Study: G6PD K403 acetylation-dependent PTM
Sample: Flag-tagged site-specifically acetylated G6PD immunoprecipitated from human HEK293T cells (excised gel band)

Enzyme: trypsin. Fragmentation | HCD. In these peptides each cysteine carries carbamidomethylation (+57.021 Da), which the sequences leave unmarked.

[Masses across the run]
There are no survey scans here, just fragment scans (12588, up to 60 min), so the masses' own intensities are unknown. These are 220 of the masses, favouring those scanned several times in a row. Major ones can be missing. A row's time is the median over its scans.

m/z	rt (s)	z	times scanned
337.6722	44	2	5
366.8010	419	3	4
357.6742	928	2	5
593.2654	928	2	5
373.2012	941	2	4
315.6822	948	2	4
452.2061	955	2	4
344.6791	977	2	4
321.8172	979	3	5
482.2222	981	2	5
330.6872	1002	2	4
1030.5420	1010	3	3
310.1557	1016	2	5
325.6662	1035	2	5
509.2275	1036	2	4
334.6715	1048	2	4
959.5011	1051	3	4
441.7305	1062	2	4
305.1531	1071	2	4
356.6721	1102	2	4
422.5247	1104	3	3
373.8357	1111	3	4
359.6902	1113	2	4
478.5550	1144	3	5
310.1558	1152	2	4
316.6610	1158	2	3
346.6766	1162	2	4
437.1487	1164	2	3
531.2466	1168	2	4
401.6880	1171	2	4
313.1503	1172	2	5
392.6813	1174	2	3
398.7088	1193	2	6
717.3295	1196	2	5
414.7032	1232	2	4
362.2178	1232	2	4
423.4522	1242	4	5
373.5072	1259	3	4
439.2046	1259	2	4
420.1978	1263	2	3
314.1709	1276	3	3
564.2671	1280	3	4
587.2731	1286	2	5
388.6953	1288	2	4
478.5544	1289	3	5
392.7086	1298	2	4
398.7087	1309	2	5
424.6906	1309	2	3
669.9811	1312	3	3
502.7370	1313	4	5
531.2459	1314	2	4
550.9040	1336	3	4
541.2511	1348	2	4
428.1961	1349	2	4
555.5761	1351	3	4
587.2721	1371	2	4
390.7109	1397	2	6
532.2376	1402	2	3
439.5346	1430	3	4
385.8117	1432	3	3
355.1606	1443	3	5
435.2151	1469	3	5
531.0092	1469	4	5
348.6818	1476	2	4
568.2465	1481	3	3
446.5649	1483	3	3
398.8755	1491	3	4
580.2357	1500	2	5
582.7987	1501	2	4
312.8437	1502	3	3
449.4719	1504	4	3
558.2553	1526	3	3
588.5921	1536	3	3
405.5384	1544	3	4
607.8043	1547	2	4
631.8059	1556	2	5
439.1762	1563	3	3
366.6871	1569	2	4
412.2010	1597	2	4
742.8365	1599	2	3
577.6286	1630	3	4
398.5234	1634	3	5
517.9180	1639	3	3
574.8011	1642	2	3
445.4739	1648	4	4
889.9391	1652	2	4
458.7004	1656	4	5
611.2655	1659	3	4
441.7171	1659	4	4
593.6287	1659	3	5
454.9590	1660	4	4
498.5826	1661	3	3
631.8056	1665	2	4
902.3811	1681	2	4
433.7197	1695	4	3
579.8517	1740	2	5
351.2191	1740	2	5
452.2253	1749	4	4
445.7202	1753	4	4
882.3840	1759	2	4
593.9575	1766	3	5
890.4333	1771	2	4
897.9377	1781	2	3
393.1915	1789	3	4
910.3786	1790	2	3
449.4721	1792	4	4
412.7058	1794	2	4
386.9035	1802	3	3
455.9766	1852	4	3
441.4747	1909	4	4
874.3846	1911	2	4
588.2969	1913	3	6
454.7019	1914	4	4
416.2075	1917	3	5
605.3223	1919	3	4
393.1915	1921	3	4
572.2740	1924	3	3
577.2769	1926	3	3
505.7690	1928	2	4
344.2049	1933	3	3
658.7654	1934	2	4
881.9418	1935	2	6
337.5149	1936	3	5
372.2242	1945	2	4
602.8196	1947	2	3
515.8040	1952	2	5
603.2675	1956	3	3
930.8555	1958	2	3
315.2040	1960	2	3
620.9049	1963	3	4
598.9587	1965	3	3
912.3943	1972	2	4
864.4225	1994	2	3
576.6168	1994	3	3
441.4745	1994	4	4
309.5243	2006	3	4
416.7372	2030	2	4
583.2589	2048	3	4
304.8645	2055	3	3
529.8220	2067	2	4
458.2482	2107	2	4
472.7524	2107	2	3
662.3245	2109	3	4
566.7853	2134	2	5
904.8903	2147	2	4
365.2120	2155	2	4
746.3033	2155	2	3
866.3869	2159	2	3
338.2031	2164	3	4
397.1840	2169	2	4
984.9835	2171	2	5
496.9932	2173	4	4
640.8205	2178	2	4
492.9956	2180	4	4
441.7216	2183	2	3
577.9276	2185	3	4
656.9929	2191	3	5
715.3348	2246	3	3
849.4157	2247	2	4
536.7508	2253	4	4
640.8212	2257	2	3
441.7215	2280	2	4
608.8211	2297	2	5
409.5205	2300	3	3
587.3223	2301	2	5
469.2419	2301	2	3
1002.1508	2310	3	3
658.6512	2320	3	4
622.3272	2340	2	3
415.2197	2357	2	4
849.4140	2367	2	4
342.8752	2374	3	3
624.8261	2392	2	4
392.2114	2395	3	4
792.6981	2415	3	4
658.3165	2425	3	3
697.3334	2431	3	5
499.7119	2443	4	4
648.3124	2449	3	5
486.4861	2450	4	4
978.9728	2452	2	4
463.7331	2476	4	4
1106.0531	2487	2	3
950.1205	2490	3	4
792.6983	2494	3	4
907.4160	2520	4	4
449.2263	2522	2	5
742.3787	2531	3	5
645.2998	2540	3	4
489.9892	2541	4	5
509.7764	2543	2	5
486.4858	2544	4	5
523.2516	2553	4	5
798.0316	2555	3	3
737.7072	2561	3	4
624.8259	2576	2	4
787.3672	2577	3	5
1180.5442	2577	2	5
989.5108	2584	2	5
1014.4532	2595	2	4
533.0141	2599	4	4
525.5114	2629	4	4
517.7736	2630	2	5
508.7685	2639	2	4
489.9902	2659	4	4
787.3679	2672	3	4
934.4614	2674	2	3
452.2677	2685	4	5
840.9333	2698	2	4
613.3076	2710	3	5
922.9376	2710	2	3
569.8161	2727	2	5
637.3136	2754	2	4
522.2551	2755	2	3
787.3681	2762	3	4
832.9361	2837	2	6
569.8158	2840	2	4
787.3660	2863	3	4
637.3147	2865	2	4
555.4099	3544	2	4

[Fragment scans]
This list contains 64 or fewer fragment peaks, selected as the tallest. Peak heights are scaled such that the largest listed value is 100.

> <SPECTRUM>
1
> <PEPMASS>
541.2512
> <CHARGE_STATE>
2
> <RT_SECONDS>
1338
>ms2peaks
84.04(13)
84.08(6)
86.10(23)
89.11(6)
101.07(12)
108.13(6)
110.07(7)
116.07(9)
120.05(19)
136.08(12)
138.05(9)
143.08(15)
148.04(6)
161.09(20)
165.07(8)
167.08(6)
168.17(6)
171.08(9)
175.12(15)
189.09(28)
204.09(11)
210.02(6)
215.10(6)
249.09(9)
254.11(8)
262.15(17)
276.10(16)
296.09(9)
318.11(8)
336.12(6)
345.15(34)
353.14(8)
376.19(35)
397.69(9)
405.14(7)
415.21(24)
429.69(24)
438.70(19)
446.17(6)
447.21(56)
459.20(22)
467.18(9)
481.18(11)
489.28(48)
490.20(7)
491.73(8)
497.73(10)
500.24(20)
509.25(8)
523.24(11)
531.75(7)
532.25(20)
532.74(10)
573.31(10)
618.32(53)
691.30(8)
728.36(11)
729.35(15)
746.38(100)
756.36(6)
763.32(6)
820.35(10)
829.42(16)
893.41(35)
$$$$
Best candidate: STM(+15.99)QELNSR
Match probability: 99%
From: Keratin, type I cytoskeletal 9 (KRT9, P35527) (or a close relative), a common contaminant
Peak labels: 175.12 (y1+ +R) | 262.15 (y2+ +S) | 376.19 (y3+ +N) | 489.28 (y4+ +L) | 618.32 (y5+ +E) | 746.38 (y6+ +Q) | 893.41 (y7+ +M(+15.99)) | 447.21 (y7++) | 497.73 (y8++ +T) | 189.09 (b2+ +ST) | 336.12 (b3+ +M(+15.99)) | 820.35 (b7+) | 728.36 (y6-H2O+) | 729.35 (y6-NH3+) | 829.42 (y7-CH4SO+) | 415.21 (y7-CH4SO++) | 438.70 (y7-NH3++) | 171.08 (b2-H2O+) | 318.11 (b3-H2O+) | 446.17 (b4-H2O+) | 161.09 (a2+) | 509.25 (prec-CH4SO++) | 532.25 (prec-H2O++) | 532.74 (prec-NH3++) | 249.09 (TM(+15.99) internal) | 276.10 (M(+15.99)Q internal) | 405.14 (M(+15.99)QE internal) | 84.04 (E-H2O immonium) | 86.10 (L/I immonium) | 101.07 (Q immonium)

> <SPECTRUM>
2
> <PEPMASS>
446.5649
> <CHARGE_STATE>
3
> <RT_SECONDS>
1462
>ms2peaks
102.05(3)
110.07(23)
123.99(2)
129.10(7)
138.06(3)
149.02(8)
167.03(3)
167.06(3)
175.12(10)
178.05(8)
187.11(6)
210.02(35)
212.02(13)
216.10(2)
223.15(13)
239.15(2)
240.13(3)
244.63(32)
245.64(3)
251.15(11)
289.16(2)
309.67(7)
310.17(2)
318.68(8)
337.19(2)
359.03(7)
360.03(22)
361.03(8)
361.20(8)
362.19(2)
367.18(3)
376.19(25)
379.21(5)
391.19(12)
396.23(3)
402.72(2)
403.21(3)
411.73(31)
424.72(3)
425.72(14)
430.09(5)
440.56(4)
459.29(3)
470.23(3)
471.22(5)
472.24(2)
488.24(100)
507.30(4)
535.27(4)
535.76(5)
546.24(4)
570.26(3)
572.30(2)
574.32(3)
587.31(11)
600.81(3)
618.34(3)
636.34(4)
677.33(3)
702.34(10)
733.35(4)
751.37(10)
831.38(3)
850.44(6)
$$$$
Best candidate: HIQKEDVPSER
Match probability: 99%
From: Alpha-S1-casein (CSN1S1, P02662, Bos taurus), a common contaminant
Peak labels: 175.12 (y1+ +R) | 391.19 (y3+ +SE) | 488.24 (y4+ +P) | 244.63 (y4++) | 587.31 (y5+ +V) | 702.34 (y6+ +D) | 831.38 (y7+ +E) | 600.81 (y10++ +IQK) | 251.15 (b2+ +HI) | 379.21 (b3+ +Q) | 507.30 (b4+ +K) | 636.34 (b5+ +E) | 318.68 (b5++) | 751.37 (b6+ +D) | 376.19 (b6++) | 850.44 (b7+ +V) | 425.72 (b7++) | 470.23 (y4-H2O+) | 471.22 (y4-NH3+) | 535.27 (y9-H2O++) | 535.76 (y9-NH3++) | 361.20 (b3-H2O+) | 245.64 (b4-NH3++) | 618.34 (b5-H2O+) | 309.67 (b5-H2O++) | 733.35 (b6-H2O+) | 367.18 (b6-H2O++) | 223.15 (a2+) | 440.56 (prec-H2O+++) | 472.24 (KEDV internal) | 102.05 (E immonium) | 110.07 (H immonium)

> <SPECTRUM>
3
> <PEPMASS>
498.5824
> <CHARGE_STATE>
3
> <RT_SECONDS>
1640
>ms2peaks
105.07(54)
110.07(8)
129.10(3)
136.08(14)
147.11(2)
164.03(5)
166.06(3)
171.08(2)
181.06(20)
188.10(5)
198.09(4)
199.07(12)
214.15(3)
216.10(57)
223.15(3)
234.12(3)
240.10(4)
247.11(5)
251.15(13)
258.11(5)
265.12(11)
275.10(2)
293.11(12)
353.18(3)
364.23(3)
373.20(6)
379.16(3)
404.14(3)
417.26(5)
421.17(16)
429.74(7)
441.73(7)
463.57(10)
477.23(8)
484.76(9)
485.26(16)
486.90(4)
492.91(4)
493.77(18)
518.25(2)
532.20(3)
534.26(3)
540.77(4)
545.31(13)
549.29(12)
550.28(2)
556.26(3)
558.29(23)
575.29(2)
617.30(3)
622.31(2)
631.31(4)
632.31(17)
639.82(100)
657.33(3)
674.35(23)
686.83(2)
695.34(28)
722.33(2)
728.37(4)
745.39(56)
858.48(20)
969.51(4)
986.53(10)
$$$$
Best candidate: SQYEQLAEQNRK
Match probability: 99%
From: Keratin, type I cytoskeletal 10 (KRT10, P13645) (or a close relative), a common contaminant
Peak labels: 147.11 (y1+ +K) | 417.26 (y3+ +NR) | 545.31 (y4+ +Q) | 674.35 (y5+ +E) | 745.39 (y6+ +A) | 373.20 (y6++) | 858.48 (y7+ +L) | 429.74 (y7++) | 986.53 (y8+ +Q) | 493.77 (y8++) | 558.29 (y9++ +E) | 639.82 (y10++ +Y) | 216.10 (b2+ +SQ) | 379.16 (b3+ +Y) | 129.10 (y1-H2O+) | 657.33 (y5-NH3+) | 728.37 (y6-NH3+) | 969.51 (y8-NH3+) | 484.76 (y8-H2O++) | 485.26 (y8-NH3++) | 549.29 (y9-H2O++) | 631.31 (y10-NH3++) | 695.34 (y11-NH3++) | 198.09 (b2-H2O+) | 199.07 (b2-NH3+) | 188.10 (a2+) | 492.91 (prec-NH3+++) | 240.10 (EQ-H2O internal) | 258.11 (EQ internal) | 265.12 (YE-CO internal) | 275.10 (YE-H2O internal) | 293.11 (YE internal) | 421.17 (QYE internal) | 534.26 (YEQL internal) | 136.08 (Y immonium)

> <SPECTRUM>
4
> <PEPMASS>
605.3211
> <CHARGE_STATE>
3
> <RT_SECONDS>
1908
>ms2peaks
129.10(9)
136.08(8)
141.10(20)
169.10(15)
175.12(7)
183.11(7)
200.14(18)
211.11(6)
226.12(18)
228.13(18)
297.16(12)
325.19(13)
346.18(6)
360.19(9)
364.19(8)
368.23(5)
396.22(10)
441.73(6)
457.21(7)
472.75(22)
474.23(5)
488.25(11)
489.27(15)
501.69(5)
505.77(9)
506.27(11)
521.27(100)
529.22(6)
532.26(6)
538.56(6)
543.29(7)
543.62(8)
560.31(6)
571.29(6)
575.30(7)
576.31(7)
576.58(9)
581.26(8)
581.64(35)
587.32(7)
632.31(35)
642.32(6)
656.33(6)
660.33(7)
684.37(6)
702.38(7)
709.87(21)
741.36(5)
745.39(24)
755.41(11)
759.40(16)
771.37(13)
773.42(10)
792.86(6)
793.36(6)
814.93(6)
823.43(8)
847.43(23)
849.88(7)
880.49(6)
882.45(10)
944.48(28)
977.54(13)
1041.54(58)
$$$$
Best candidate: APQVYTIPPPKEQM(+15.99)AK
Match probability: 90%
Peak labels: 847.43 (y7+) | 944.48 (y8+ +P) | 472.75 (y8++) | 1041.54 (y9+ +P) | 521.27 (y9++) | 709.87 (y12++ +YTI) | 759.40 (y13++ +V) | 823.43 (y14++ +Q) | 581.64 (y15+++ +P) | 169.10 (b2+ +AP) | 297.16 (b3+ +Q) | 396.22 (b4+ +V) | 660.33 (b6+ +YT) | 773.42 (b7+ +I) | 129.10 (y1-H2O+) | 200.14 (y2-H2O+) | 880.49 (y8-CH4SO+) | 977.54 (y9-CH4SO+) | 489.27 (y9-CH4SO++) | 814.93 (y14-NH3++) | 642.32 (b6-H2O+) | 755.41 (b7-H2O+) | 141.10 (a2+) | 368.23 (a4+) | 226.12 (PQ internal) | 228.13 (QV internal) | 325.19 (PQV internal) | 346.18 (VYT-H2O internal) | 364.19 (VYT internal) | 702.38 (PQVYTI internal) | 136.08 (Y immonium)

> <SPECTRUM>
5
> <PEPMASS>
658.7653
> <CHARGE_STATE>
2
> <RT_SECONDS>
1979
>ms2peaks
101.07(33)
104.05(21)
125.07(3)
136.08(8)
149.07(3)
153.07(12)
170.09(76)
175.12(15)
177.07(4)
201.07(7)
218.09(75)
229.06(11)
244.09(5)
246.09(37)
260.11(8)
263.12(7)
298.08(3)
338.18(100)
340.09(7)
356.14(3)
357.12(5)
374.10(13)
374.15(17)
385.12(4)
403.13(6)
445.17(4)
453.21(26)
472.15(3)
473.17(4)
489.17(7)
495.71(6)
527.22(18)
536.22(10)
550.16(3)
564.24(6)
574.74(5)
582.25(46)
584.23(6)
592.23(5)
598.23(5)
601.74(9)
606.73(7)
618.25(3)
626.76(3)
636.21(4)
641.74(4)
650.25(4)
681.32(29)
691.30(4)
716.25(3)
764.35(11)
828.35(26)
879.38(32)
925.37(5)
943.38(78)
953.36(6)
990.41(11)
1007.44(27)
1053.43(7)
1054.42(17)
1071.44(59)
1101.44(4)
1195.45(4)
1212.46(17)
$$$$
Best candidate: NMQDM(+15.99)VEDYR
Match probability: 99%
From: Keratin, type II cytoskeletal 1 (KRT1, P04264) (or a close relative), a common contaminant
Peak labels: 175.12 (y1+ +R) | 338.18 (y2+ +Y) | 453.21 (y3+ +D) | 582.25 (y4+ +E) | 681.32 (y5+ +V) | 828.35 (y6+ +M(+15.99)) | 943.38 (y7+ +D) | 1071.44 (y8+ +Q) | 536.22 (y8++) | 601.74 (y9++ +M) | 246.09 (b2+ +NM) | 374.15 (b3+ +Q) | 489.17 (b4+ +D) | 636.21 (b5+ +M(+15.99)) | 564.24 (y4-H2O+) | 764.35 (y6-CH4SO+) | 879.38 (y7-CH4SO+) | 925.37 (y7-H2O+) | 1007.44 (y8-CH4SO+) | 1053.43 (y8-H2O+) | 1054.42 (y8-NH3+) | 527.22 (y8-H2O++) | 229.06 (b2-NH3+) | 356.14 (b3-H2O+) | 357.12 (b3-NH3+) | 472.15 (b4-NH3+) | 218.09 (a2+) | 626.76 (prec-CH4SO++) | 650.25 (prec-NH3++) | 244.09 (QD internal) | 260.11 (MQ internal) | 101.07 (Q immonium) | 104.05 (M immonium) | 136.08 (Y immonium)

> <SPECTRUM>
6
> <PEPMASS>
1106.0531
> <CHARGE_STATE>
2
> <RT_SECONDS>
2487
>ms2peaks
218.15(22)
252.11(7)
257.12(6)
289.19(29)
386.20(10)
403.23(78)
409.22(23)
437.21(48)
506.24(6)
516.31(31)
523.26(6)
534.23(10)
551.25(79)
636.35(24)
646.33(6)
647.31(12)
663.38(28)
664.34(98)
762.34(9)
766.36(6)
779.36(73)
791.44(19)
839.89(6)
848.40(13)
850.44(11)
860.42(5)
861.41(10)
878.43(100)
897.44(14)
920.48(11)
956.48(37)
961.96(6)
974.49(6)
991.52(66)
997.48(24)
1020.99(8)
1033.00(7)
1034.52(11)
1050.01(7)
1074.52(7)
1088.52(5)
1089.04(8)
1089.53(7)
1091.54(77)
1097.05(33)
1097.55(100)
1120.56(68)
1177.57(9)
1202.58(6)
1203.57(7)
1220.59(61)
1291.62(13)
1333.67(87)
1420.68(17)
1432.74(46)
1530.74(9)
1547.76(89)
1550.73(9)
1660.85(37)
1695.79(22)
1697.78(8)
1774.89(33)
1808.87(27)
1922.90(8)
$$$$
Best candidate: LGEHNIDVLEGNEQFINAAK
Match probability: 99%
From: Trypsin (P00761, Sus scrofa), a common contaminant
Peak labels: 218.15 (y2+ +AK) | 289.19 (y3+ +A) | 403.23 (y4+ +N) | 516.31 (y5+ +I) | 663.38 (y6+ +F) | 791.44 (y7+ +Q) | 920.48 (y8+ +E) | 1034.52 (y9+ +N) | 1091.54 (y10+ +G) | 1220.59 (y11+ +E) | 1333.67 (y12+ +L) | 1432.74 (y13+ +V) | 1547.76 (y14+ +D) | 1660.85 (y15+ +I) | 1774.89 (y16+ +N) | 956.48 (y17++ +H) | 1020.99 (y18++ +E) | 437.21 (b4+) | 551.25 (b5+ +N) | 664.34 (b6+ +I) | 779.36 (b7+ +D) | 878.43 (b8+ +V) | 991.52 (b9+ +L) | 1120.56 (b10+ +E) | 1177.57 (b11+ +G) | 1291.62 (b12+ +N) | 1695.79 (b15+ +EQF) | 848.40 (b15++) | 1808.87 (b16+ +I) | 1922.90 (b17+ +N) | 961.96 (b17++) | 997.48 (b18++ +A) | 1033.00 (b19++ +A) | 386.20 (y4-NH3+) | 1074.52 (y10-NH3+) | 1202.58 (y11-H2O+) | 534.23 (b5-NH3+) | 647.31 (b6-NH3+) | 762.34 (b7-NH3+) | 860.42 (b8-H2O+) | 861.41 (b8-NH3+) | 974.49 (b9-NH3+) | 766.36 (b14-NH3++) | 839.89 (b15-NH3++) | 409.22 (a4+) | 523.26 (a5+) | 636.35 (a6+) | 850.44 (a8+) | 1097.05 (prec-H2O++) | 1097.55 (prec-NH3++) | 252.11 (HN internal) | 257.12 (NAA internal)

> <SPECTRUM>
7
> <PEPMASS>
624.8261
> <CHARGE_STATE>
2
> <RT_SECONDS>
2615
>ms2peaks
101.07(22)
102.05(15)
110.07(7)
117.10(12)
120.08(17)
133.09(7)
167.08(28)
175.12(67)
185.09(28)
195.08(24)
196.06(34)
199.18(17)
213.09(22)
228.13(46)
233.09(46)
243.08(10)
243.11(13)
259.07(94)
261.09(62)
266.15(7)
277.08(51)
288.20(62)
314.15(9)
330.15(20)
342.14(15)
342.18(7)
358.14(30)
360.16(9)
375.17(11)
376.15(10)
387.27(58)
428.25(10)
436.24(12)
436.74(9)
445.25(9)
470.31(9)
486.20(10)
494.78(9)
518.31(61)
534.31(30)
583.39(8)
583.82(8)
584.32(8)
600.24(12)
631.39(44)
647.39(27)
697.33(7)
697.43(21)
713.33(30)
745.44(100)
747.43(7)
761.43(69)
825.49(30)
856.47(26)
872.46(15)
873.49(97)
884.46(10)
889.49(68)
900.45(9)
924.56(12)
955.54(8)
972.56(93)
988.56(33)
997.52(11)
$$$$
Best candidate: EM(+15.99)VQNLMVLR
Match probability: 99%
From: Glucose-6-phosphate 1-dehydrogenase (G6PD, P11413)
Peak labels: 175.12 (y1+ +R) | 288.20 (y2+ +L) | 387.27 (y3+ +V) | 518.31 (y4+ +M) | 631.39 (y5+ +L) | 745.44 (y6+ +N) | 873.49 (y7+ +Q) | 972.56 (y8+ +V) | 277.08 (b2+ +EM(+15.99)) | 376.15 (b3+ +V) | 856.47 (y7-NH3+) | 955.54 (y8-NH3+) | 213.09 (b2-CH4SO+) | 259.07 (b2-H2O+) | 358.14 (b3-H2O+) | 486.20 (b4-H2O+) | 600.24 (b5-H2O+) | 713.33 (b6-H2O+) | 102.05 (a1+) | 228.13 (VQ internal) | 243.11 (QN internal) | 342.18 (VQN internal) | 375.17 (M(+15.99)VQ internal) | 101.07 (Q immonium)

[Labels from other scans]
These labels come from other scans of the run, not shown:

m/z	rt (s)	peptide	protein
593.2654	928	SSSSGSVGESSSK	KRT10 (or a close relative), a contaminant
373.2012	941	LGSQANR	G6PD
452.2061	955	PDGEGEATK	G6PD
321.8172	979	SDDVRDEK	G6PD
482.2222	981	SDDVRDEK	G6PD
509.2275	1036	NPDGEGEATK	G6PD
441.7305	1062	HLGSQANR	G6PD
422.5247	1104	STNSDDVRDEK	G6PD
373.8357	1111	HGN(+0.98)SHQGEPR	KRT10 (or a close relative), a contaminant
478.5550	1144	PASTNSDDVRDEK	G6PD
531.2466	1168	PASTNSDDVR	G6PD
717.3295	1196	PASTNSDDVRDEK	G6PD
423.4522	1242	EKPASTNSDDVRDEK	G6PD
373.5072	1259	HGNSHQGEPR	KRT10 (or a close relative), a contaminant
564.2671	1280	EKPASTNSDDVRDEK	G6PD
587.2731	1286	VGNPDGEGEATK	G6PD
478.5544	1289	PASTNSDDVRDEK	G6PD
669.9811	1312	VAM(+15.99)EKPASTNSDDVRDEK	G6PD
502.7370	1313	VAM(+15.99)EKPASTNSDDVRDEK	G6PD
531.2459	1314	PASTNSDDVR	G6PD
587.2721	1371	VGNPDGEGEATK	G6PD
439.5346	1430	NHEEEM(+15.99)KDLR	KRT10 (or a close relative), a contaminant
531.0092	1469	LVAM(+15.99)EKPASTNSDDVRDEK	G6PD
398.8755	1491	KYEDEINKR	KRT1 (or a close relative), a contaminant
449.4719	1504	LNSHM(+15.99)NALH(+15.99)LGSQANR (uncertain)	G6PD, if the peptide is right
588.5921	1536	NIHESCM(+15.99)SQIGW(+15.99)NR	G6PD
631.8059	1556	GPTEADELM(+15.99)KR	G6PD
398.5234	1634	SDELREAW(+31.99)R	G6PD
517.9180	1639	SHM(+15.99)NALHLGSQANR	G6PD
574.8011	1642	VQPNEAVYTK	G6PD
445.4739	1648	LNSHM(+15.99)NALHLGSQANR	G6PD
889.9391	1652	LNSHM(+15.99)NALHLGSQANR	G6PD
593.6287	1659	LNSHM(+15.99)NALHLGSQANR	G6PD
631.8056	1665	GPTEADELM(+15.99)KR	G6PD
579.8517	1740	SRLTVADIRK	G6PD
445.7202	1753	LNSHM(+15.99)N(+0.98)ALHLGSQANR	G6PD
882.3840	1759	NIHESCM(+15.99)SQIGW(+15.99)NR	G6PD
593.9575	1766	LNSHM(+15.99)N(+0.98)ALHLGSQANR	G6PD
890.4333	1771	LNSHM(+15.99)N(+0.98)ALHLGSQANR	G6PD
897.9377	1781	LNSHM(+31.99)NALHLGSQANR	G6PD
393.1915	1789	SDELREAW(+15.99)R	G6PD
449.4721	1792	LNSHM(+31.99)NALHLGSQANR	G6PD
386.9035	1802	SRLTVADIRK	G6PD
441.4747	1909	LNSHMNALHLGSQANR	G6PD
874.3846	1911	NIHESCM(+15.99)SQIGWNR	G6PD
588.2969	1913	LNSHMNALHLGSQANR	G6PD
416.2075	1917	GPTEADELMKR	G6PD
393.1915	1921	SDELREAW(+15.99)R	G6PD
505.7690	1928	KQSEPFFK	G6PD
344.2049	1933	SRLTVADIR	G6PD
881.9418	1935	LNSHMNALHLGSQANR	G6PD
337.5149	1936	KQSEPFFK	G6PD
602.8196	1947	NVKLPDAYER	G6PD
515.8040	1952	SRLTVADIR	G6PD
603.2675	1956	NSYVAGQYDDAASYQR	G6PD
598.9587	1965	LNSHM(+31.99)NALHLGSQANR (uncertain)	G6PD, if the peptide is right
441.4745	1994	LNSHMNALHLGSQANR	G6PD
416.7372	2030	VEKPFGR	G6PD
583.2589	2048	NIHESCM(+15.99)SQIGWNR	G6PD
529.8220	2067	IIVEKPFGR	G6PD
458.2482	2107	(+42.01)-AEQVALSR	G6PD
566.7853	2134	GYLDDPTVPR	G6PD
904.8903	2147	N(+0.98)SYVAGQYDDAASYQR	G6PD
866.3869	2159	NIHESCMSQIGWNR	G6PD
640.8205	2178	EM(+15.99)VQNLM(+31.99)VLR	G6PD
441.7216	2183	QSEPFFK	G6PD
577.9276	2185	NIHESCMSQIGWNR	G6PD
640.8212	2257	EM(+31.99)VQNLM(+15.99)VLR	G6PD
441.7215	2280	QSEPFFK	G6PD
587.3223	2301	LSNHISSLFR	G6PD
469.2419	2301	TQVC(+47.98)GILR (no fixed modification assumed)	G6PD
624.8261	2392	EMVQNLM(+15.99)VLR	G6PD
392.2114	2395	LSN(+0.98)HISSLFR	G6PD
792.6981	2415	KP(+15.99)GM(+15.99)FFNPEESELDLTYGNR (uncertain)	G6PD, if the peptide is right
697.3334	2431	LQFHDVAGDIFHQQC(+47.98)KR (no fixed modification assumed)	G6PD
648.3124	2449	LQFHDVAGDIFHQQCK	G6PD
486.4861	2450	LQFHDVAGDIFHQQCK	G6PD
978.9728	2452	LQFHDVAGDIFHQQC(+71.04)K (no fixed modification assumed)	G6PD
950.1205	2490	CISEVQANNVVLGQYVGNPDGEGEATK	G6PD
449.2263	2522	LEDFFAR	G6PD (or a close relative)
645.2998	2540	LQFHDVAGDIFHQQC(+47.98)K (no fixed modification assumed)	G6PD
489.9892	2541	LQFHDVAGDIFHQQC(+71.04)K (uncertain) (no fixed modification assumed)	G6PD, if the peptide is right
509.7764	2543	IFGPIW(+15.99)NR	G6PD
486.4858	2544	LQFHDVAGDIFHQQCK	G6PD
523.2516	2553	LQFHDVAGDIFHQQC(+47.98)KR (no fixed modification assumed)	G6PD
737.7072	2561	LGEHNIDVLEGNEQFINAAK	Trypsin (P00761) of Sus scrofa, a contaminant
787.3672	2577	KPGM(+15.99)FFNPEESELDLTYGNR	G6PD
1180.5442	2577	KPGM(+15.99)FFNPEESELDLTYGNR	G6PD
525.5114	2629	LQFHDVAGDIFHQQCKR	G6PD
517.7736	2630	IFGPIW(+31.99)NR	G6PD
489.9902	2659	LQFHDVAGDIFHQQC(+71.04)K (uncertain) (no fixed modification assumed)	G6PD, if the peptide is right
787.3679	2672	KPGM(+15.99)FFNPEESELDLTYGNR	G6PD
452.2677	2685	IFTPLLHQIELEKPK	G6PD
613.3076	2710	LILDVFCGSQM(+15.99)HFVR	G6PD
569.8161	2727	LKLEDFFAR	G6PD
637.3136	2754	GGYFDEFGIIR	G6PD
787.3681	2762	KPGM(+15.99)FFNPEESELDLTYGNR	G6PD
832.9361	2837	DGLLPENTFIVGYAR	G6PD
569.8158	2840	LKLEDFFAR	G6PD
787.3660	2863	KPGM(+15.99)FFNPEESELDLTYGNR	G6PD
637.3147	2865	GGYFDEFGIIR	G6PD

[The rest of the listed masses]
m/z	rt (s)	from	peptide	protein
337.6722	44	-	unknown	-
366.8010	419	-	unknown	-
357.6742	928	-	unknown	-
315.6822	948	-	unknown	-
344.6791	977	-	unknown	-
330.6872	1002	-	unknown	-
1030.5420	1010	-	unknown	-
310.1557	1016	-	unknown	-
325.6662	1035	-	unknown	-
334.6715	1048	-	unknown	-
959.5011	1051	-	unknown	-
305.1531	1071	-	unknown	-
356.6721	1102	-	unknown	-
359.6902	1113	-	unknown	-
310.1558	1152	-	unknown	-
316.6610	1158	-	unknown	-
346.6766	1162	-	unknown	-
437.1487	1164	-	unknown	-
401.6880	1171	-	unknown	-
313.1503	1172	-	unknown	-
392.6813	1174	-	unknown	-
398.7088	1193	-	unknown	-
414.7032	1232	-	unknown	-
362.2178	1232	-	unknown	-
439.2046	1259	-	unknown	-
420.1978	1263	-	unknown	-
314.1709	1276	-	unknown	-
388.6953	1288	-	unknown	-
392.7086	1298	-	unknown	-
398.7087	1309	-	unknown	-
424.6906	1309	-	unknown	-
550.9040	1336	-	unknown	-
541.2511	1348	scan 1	STM(+15.99)QELNSR	KRT9 (or a close relative), a contaminant
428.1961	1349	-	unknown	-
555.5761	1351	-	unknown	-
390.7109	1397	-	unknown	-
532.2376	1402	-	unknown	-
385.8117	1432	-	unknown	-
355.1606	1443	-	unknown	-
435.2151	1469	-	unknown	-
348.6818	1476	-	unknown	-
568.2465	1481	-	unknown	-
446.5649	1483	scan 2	HIQKEDVPSER	CSN1S1 of Bos taurus, a contaminant
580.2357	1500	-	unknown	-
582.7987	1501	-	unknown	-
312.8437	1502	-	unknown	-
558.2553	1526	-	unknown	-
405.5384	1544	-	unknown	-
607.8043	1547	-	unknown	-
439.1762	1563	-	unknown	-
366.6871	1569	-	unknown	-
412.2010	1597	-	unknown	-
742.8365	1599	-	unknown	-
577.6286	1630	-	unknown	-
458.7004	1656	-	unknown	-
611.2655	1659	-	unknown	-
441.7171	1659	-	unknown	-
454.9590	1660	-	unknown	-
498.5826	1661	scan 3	SQYEQLAEQNRK	KRT10 (or a close relative), a contaminant
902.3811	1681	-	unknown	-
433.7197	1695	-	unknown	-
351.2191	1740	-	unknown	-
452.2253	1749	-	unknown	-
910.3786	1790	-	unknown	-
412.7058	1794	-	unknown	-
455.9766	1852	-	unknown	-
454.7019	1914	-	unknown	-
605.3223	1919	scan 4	APQVYTIPPPKEQM(+15.99)AK	-
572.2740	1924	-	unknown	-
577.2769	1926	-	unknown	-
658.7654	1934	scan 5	NMQDM(+15.99)VEDYR	KRT1 (or a close relative), a contaminant
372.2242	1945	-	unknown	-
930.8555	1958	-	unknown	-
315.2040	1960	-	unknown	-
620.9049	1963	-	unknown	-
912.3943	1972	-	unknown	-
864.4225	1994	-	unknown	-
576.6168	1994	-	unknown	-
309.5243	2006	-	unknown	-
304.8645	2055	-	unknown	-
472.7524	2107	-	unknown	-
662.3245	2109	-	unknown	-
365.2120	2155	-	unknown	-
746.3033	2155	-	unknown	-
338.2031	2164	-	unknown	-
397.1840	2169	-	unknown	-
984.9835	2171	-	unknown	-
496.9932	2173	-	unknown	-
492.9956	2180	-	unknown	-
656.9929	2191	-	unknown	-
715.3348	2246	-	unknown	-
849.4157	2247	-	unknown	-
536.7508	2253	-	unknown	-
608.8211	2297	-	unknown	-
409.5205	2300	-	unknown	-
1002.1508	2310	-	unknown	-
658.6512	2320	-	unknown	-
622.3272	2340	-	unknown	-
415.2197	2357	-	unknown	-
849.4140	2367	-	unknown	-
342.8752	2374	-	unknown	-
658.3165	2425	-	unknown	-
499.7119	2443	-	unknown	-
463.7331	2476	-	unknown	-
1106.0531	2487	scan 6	LGEHNIDVLEGNEQFINAAK	Trypsin (P00761) of Sus scrofa, a contaminant
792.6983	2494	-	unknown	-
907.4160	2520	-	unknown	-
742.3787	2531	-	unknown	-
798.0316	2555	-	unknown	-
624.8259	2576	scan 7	EM(+15.99)VQNLMVLR	G6PD
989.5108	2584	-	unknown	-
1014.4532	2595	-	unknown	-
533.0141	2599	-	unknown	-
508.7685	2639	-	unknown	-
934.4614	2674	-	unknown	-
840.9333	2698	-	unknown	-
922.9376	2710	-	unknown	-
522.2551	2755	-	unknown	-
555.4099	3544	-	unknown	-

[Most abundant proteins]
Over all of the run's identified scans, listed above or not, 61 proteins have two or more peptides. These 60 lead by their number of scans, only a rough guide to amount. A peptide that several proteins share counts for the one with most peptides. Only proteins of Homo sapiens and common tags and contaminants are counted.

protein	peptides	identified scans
Glucose-6-phosphate 1-dehydrogenase (G6PD, P11413)	241	1516
Keratin, type II cytoskeletal 1 (KRT1, P04264), a common contaminant	63	120
Keratin, type I cytoskeletal 10 (KRT10, P13645), a common contaminant	45	107
Trypsin (P00761, Sus scrofa), a common contaminant	31	92
Keratin, type II cytoskeletal 2 epidermal (KRT2, P35908), a common contaminant	49	75
Albumin (ALB, P02769, Bos taurus), a common contaminant	35	53
Keratin, type I cytoskeletal 9 (KRT9, P35527), a common contaminant	26	53
Keratin, type II cytoskeletal 5 (KRT5, P13647), a common contaminant	27	34
Keratin, type I cytoskeletal 14 (KRT14, P02533), a common contaminant	23	30
Hornerin (HRNR, Q86YZ3), a common contaminant	23	29
Keratin, type I cytoskeletal 13 (KRT13, P13646), a common contaminant	15	20
Tyrosine-protein kinase Fyn (FYN, P06241)	16	19
Keratin, type II cytoskeletal 4 (KRT4, P19013), a common contaminant	17	18
T-complex protein 1 subunit theta (CCT8, P50990)	15	16
Keratin, type II cytoskeletal 6A (KRT6A, P02538), a common contaminant	15	15
T-complex protein 1 subunit eta (CCT7, Q99832)	15	15
Desmoplakin (DSP, P15924)	13	13
Pyruvate kinase PKM (PKM, P14618)	10	13
T-complex protein 1 subunit delta (CCT4, P50991)	11	12
60 kDa heat shock protein, mitochondrial (HSPD1, P10809)	11	11
Non-POU domain-containing octamer-binding protein (NONO, Q15233)	10	11
Filaggrin-2 (FLG2, Q5D862), a common contaminant	9	11
Dermcidin (DCD, P81605), a common contaminant	8	10
T-complex protein 1 subunit zeta (CCT6A, P40227)	9	9
Alpha-S2-casein (CSN1S2, P02663, Bos taurus), a common contaminant	7	9
Beta-lactoglobulin (LGB, P02754, Bos taurus), a common contaminant	7	9
Filaggrin (FLG, P20930), a common contaminant	6	9
Alpha-S1-casein (CSN1S1, P02662, Bos taurus), a common contaminant	5	9
Desmoglein-1 (DSG1, Q02413), a common contaminant	8	8
Junction plakoglobin (JUP, P14923)	7	7
Small proline-rich protein 3 (SPRR3, Q9UBC9)	6	6
T-complex protein 1 subunit alpha (TCP1, P17987)	6	6
Kappa-casein (CSN3, P02668, Bos taurus), a common contaminant	4	6
Actin, cytoplasmic 2 (ACTG1, P63261) (or a close relative)	5	5
Polypyrimidine tract-binding protein 1 (PTBP1, P26599)	5	5
Ubiquitin-ribosomal protein eL40 fusion protein (UBA52, P62987) (or a close relative)	4	5
Glyceraldehyde-3-phosphate dehydrogenase (GAPDH, P04406)	4	4
Keratin, type I cytoskeletal 16 (KRT16, P08779), a common contaminant	4	4
Keratinocyte proline-rich protein (KPRP, Q5T749), a common contaminant	4	4
Arginase-1 (ARG1, P05089)	4	4
Suprabasin (SBSN, Q6UWP8)	3	3
Protein-glutamine gamma-glutamyltransferase E (TGM3, Q08188)	3	3
Albumin (ALB, P02768)	3	3
Serine protease 1 (PRSS1, P07477)	2	3
SERPINE1 mRNA-binding protein 1 (SERBP1, Q8NC51)	2	3
Beta-casein (CSN2, P02666, Bos taurus), a common contaminant	2	3
Protein disulfide-isomerase (P4HB, P07237)	2	2
Desmocollin-1 (DSC1, Q08554), a common contaminant	2	2
T-complex protein 1 subunit beta (CCT2, P78371)	2	2
Keratin, type I cytoskeletal 23 (KRT23, Q9C075), a common contaminant	2	2
Cornifin-A (SPRR1A, P35321) (or a close relative)	2	2
Stress-induced-phosphoprotein 1 (STIP1, P31948)	2	2
Protein phosphatase 1B (PPM1B, O75688)	2	2
Tubulin alpha-1A chain (TUBA1A, Q71U36) (or a close relative)	2	2
Heat shock protein beta-1 (HSPB1, P04792)	2	2
Inosine-5'-monophosphate dehydrogenase 2 (IMPDH2, P12268)	2	2
U4/U6 small nuclear ribonucleoprotein Prp31 (PRPF31, Q8WWY3)	2	2
D-3-phosphoglycerate dehydrogenase (PHGDH, O43175)	2	2
Keratin, type II cytoskeletal 1b (KRT77, Q7Z794), a common contaminant	2	2
Protein Shroom3 (SHROOM3, Q8TF72)	2	2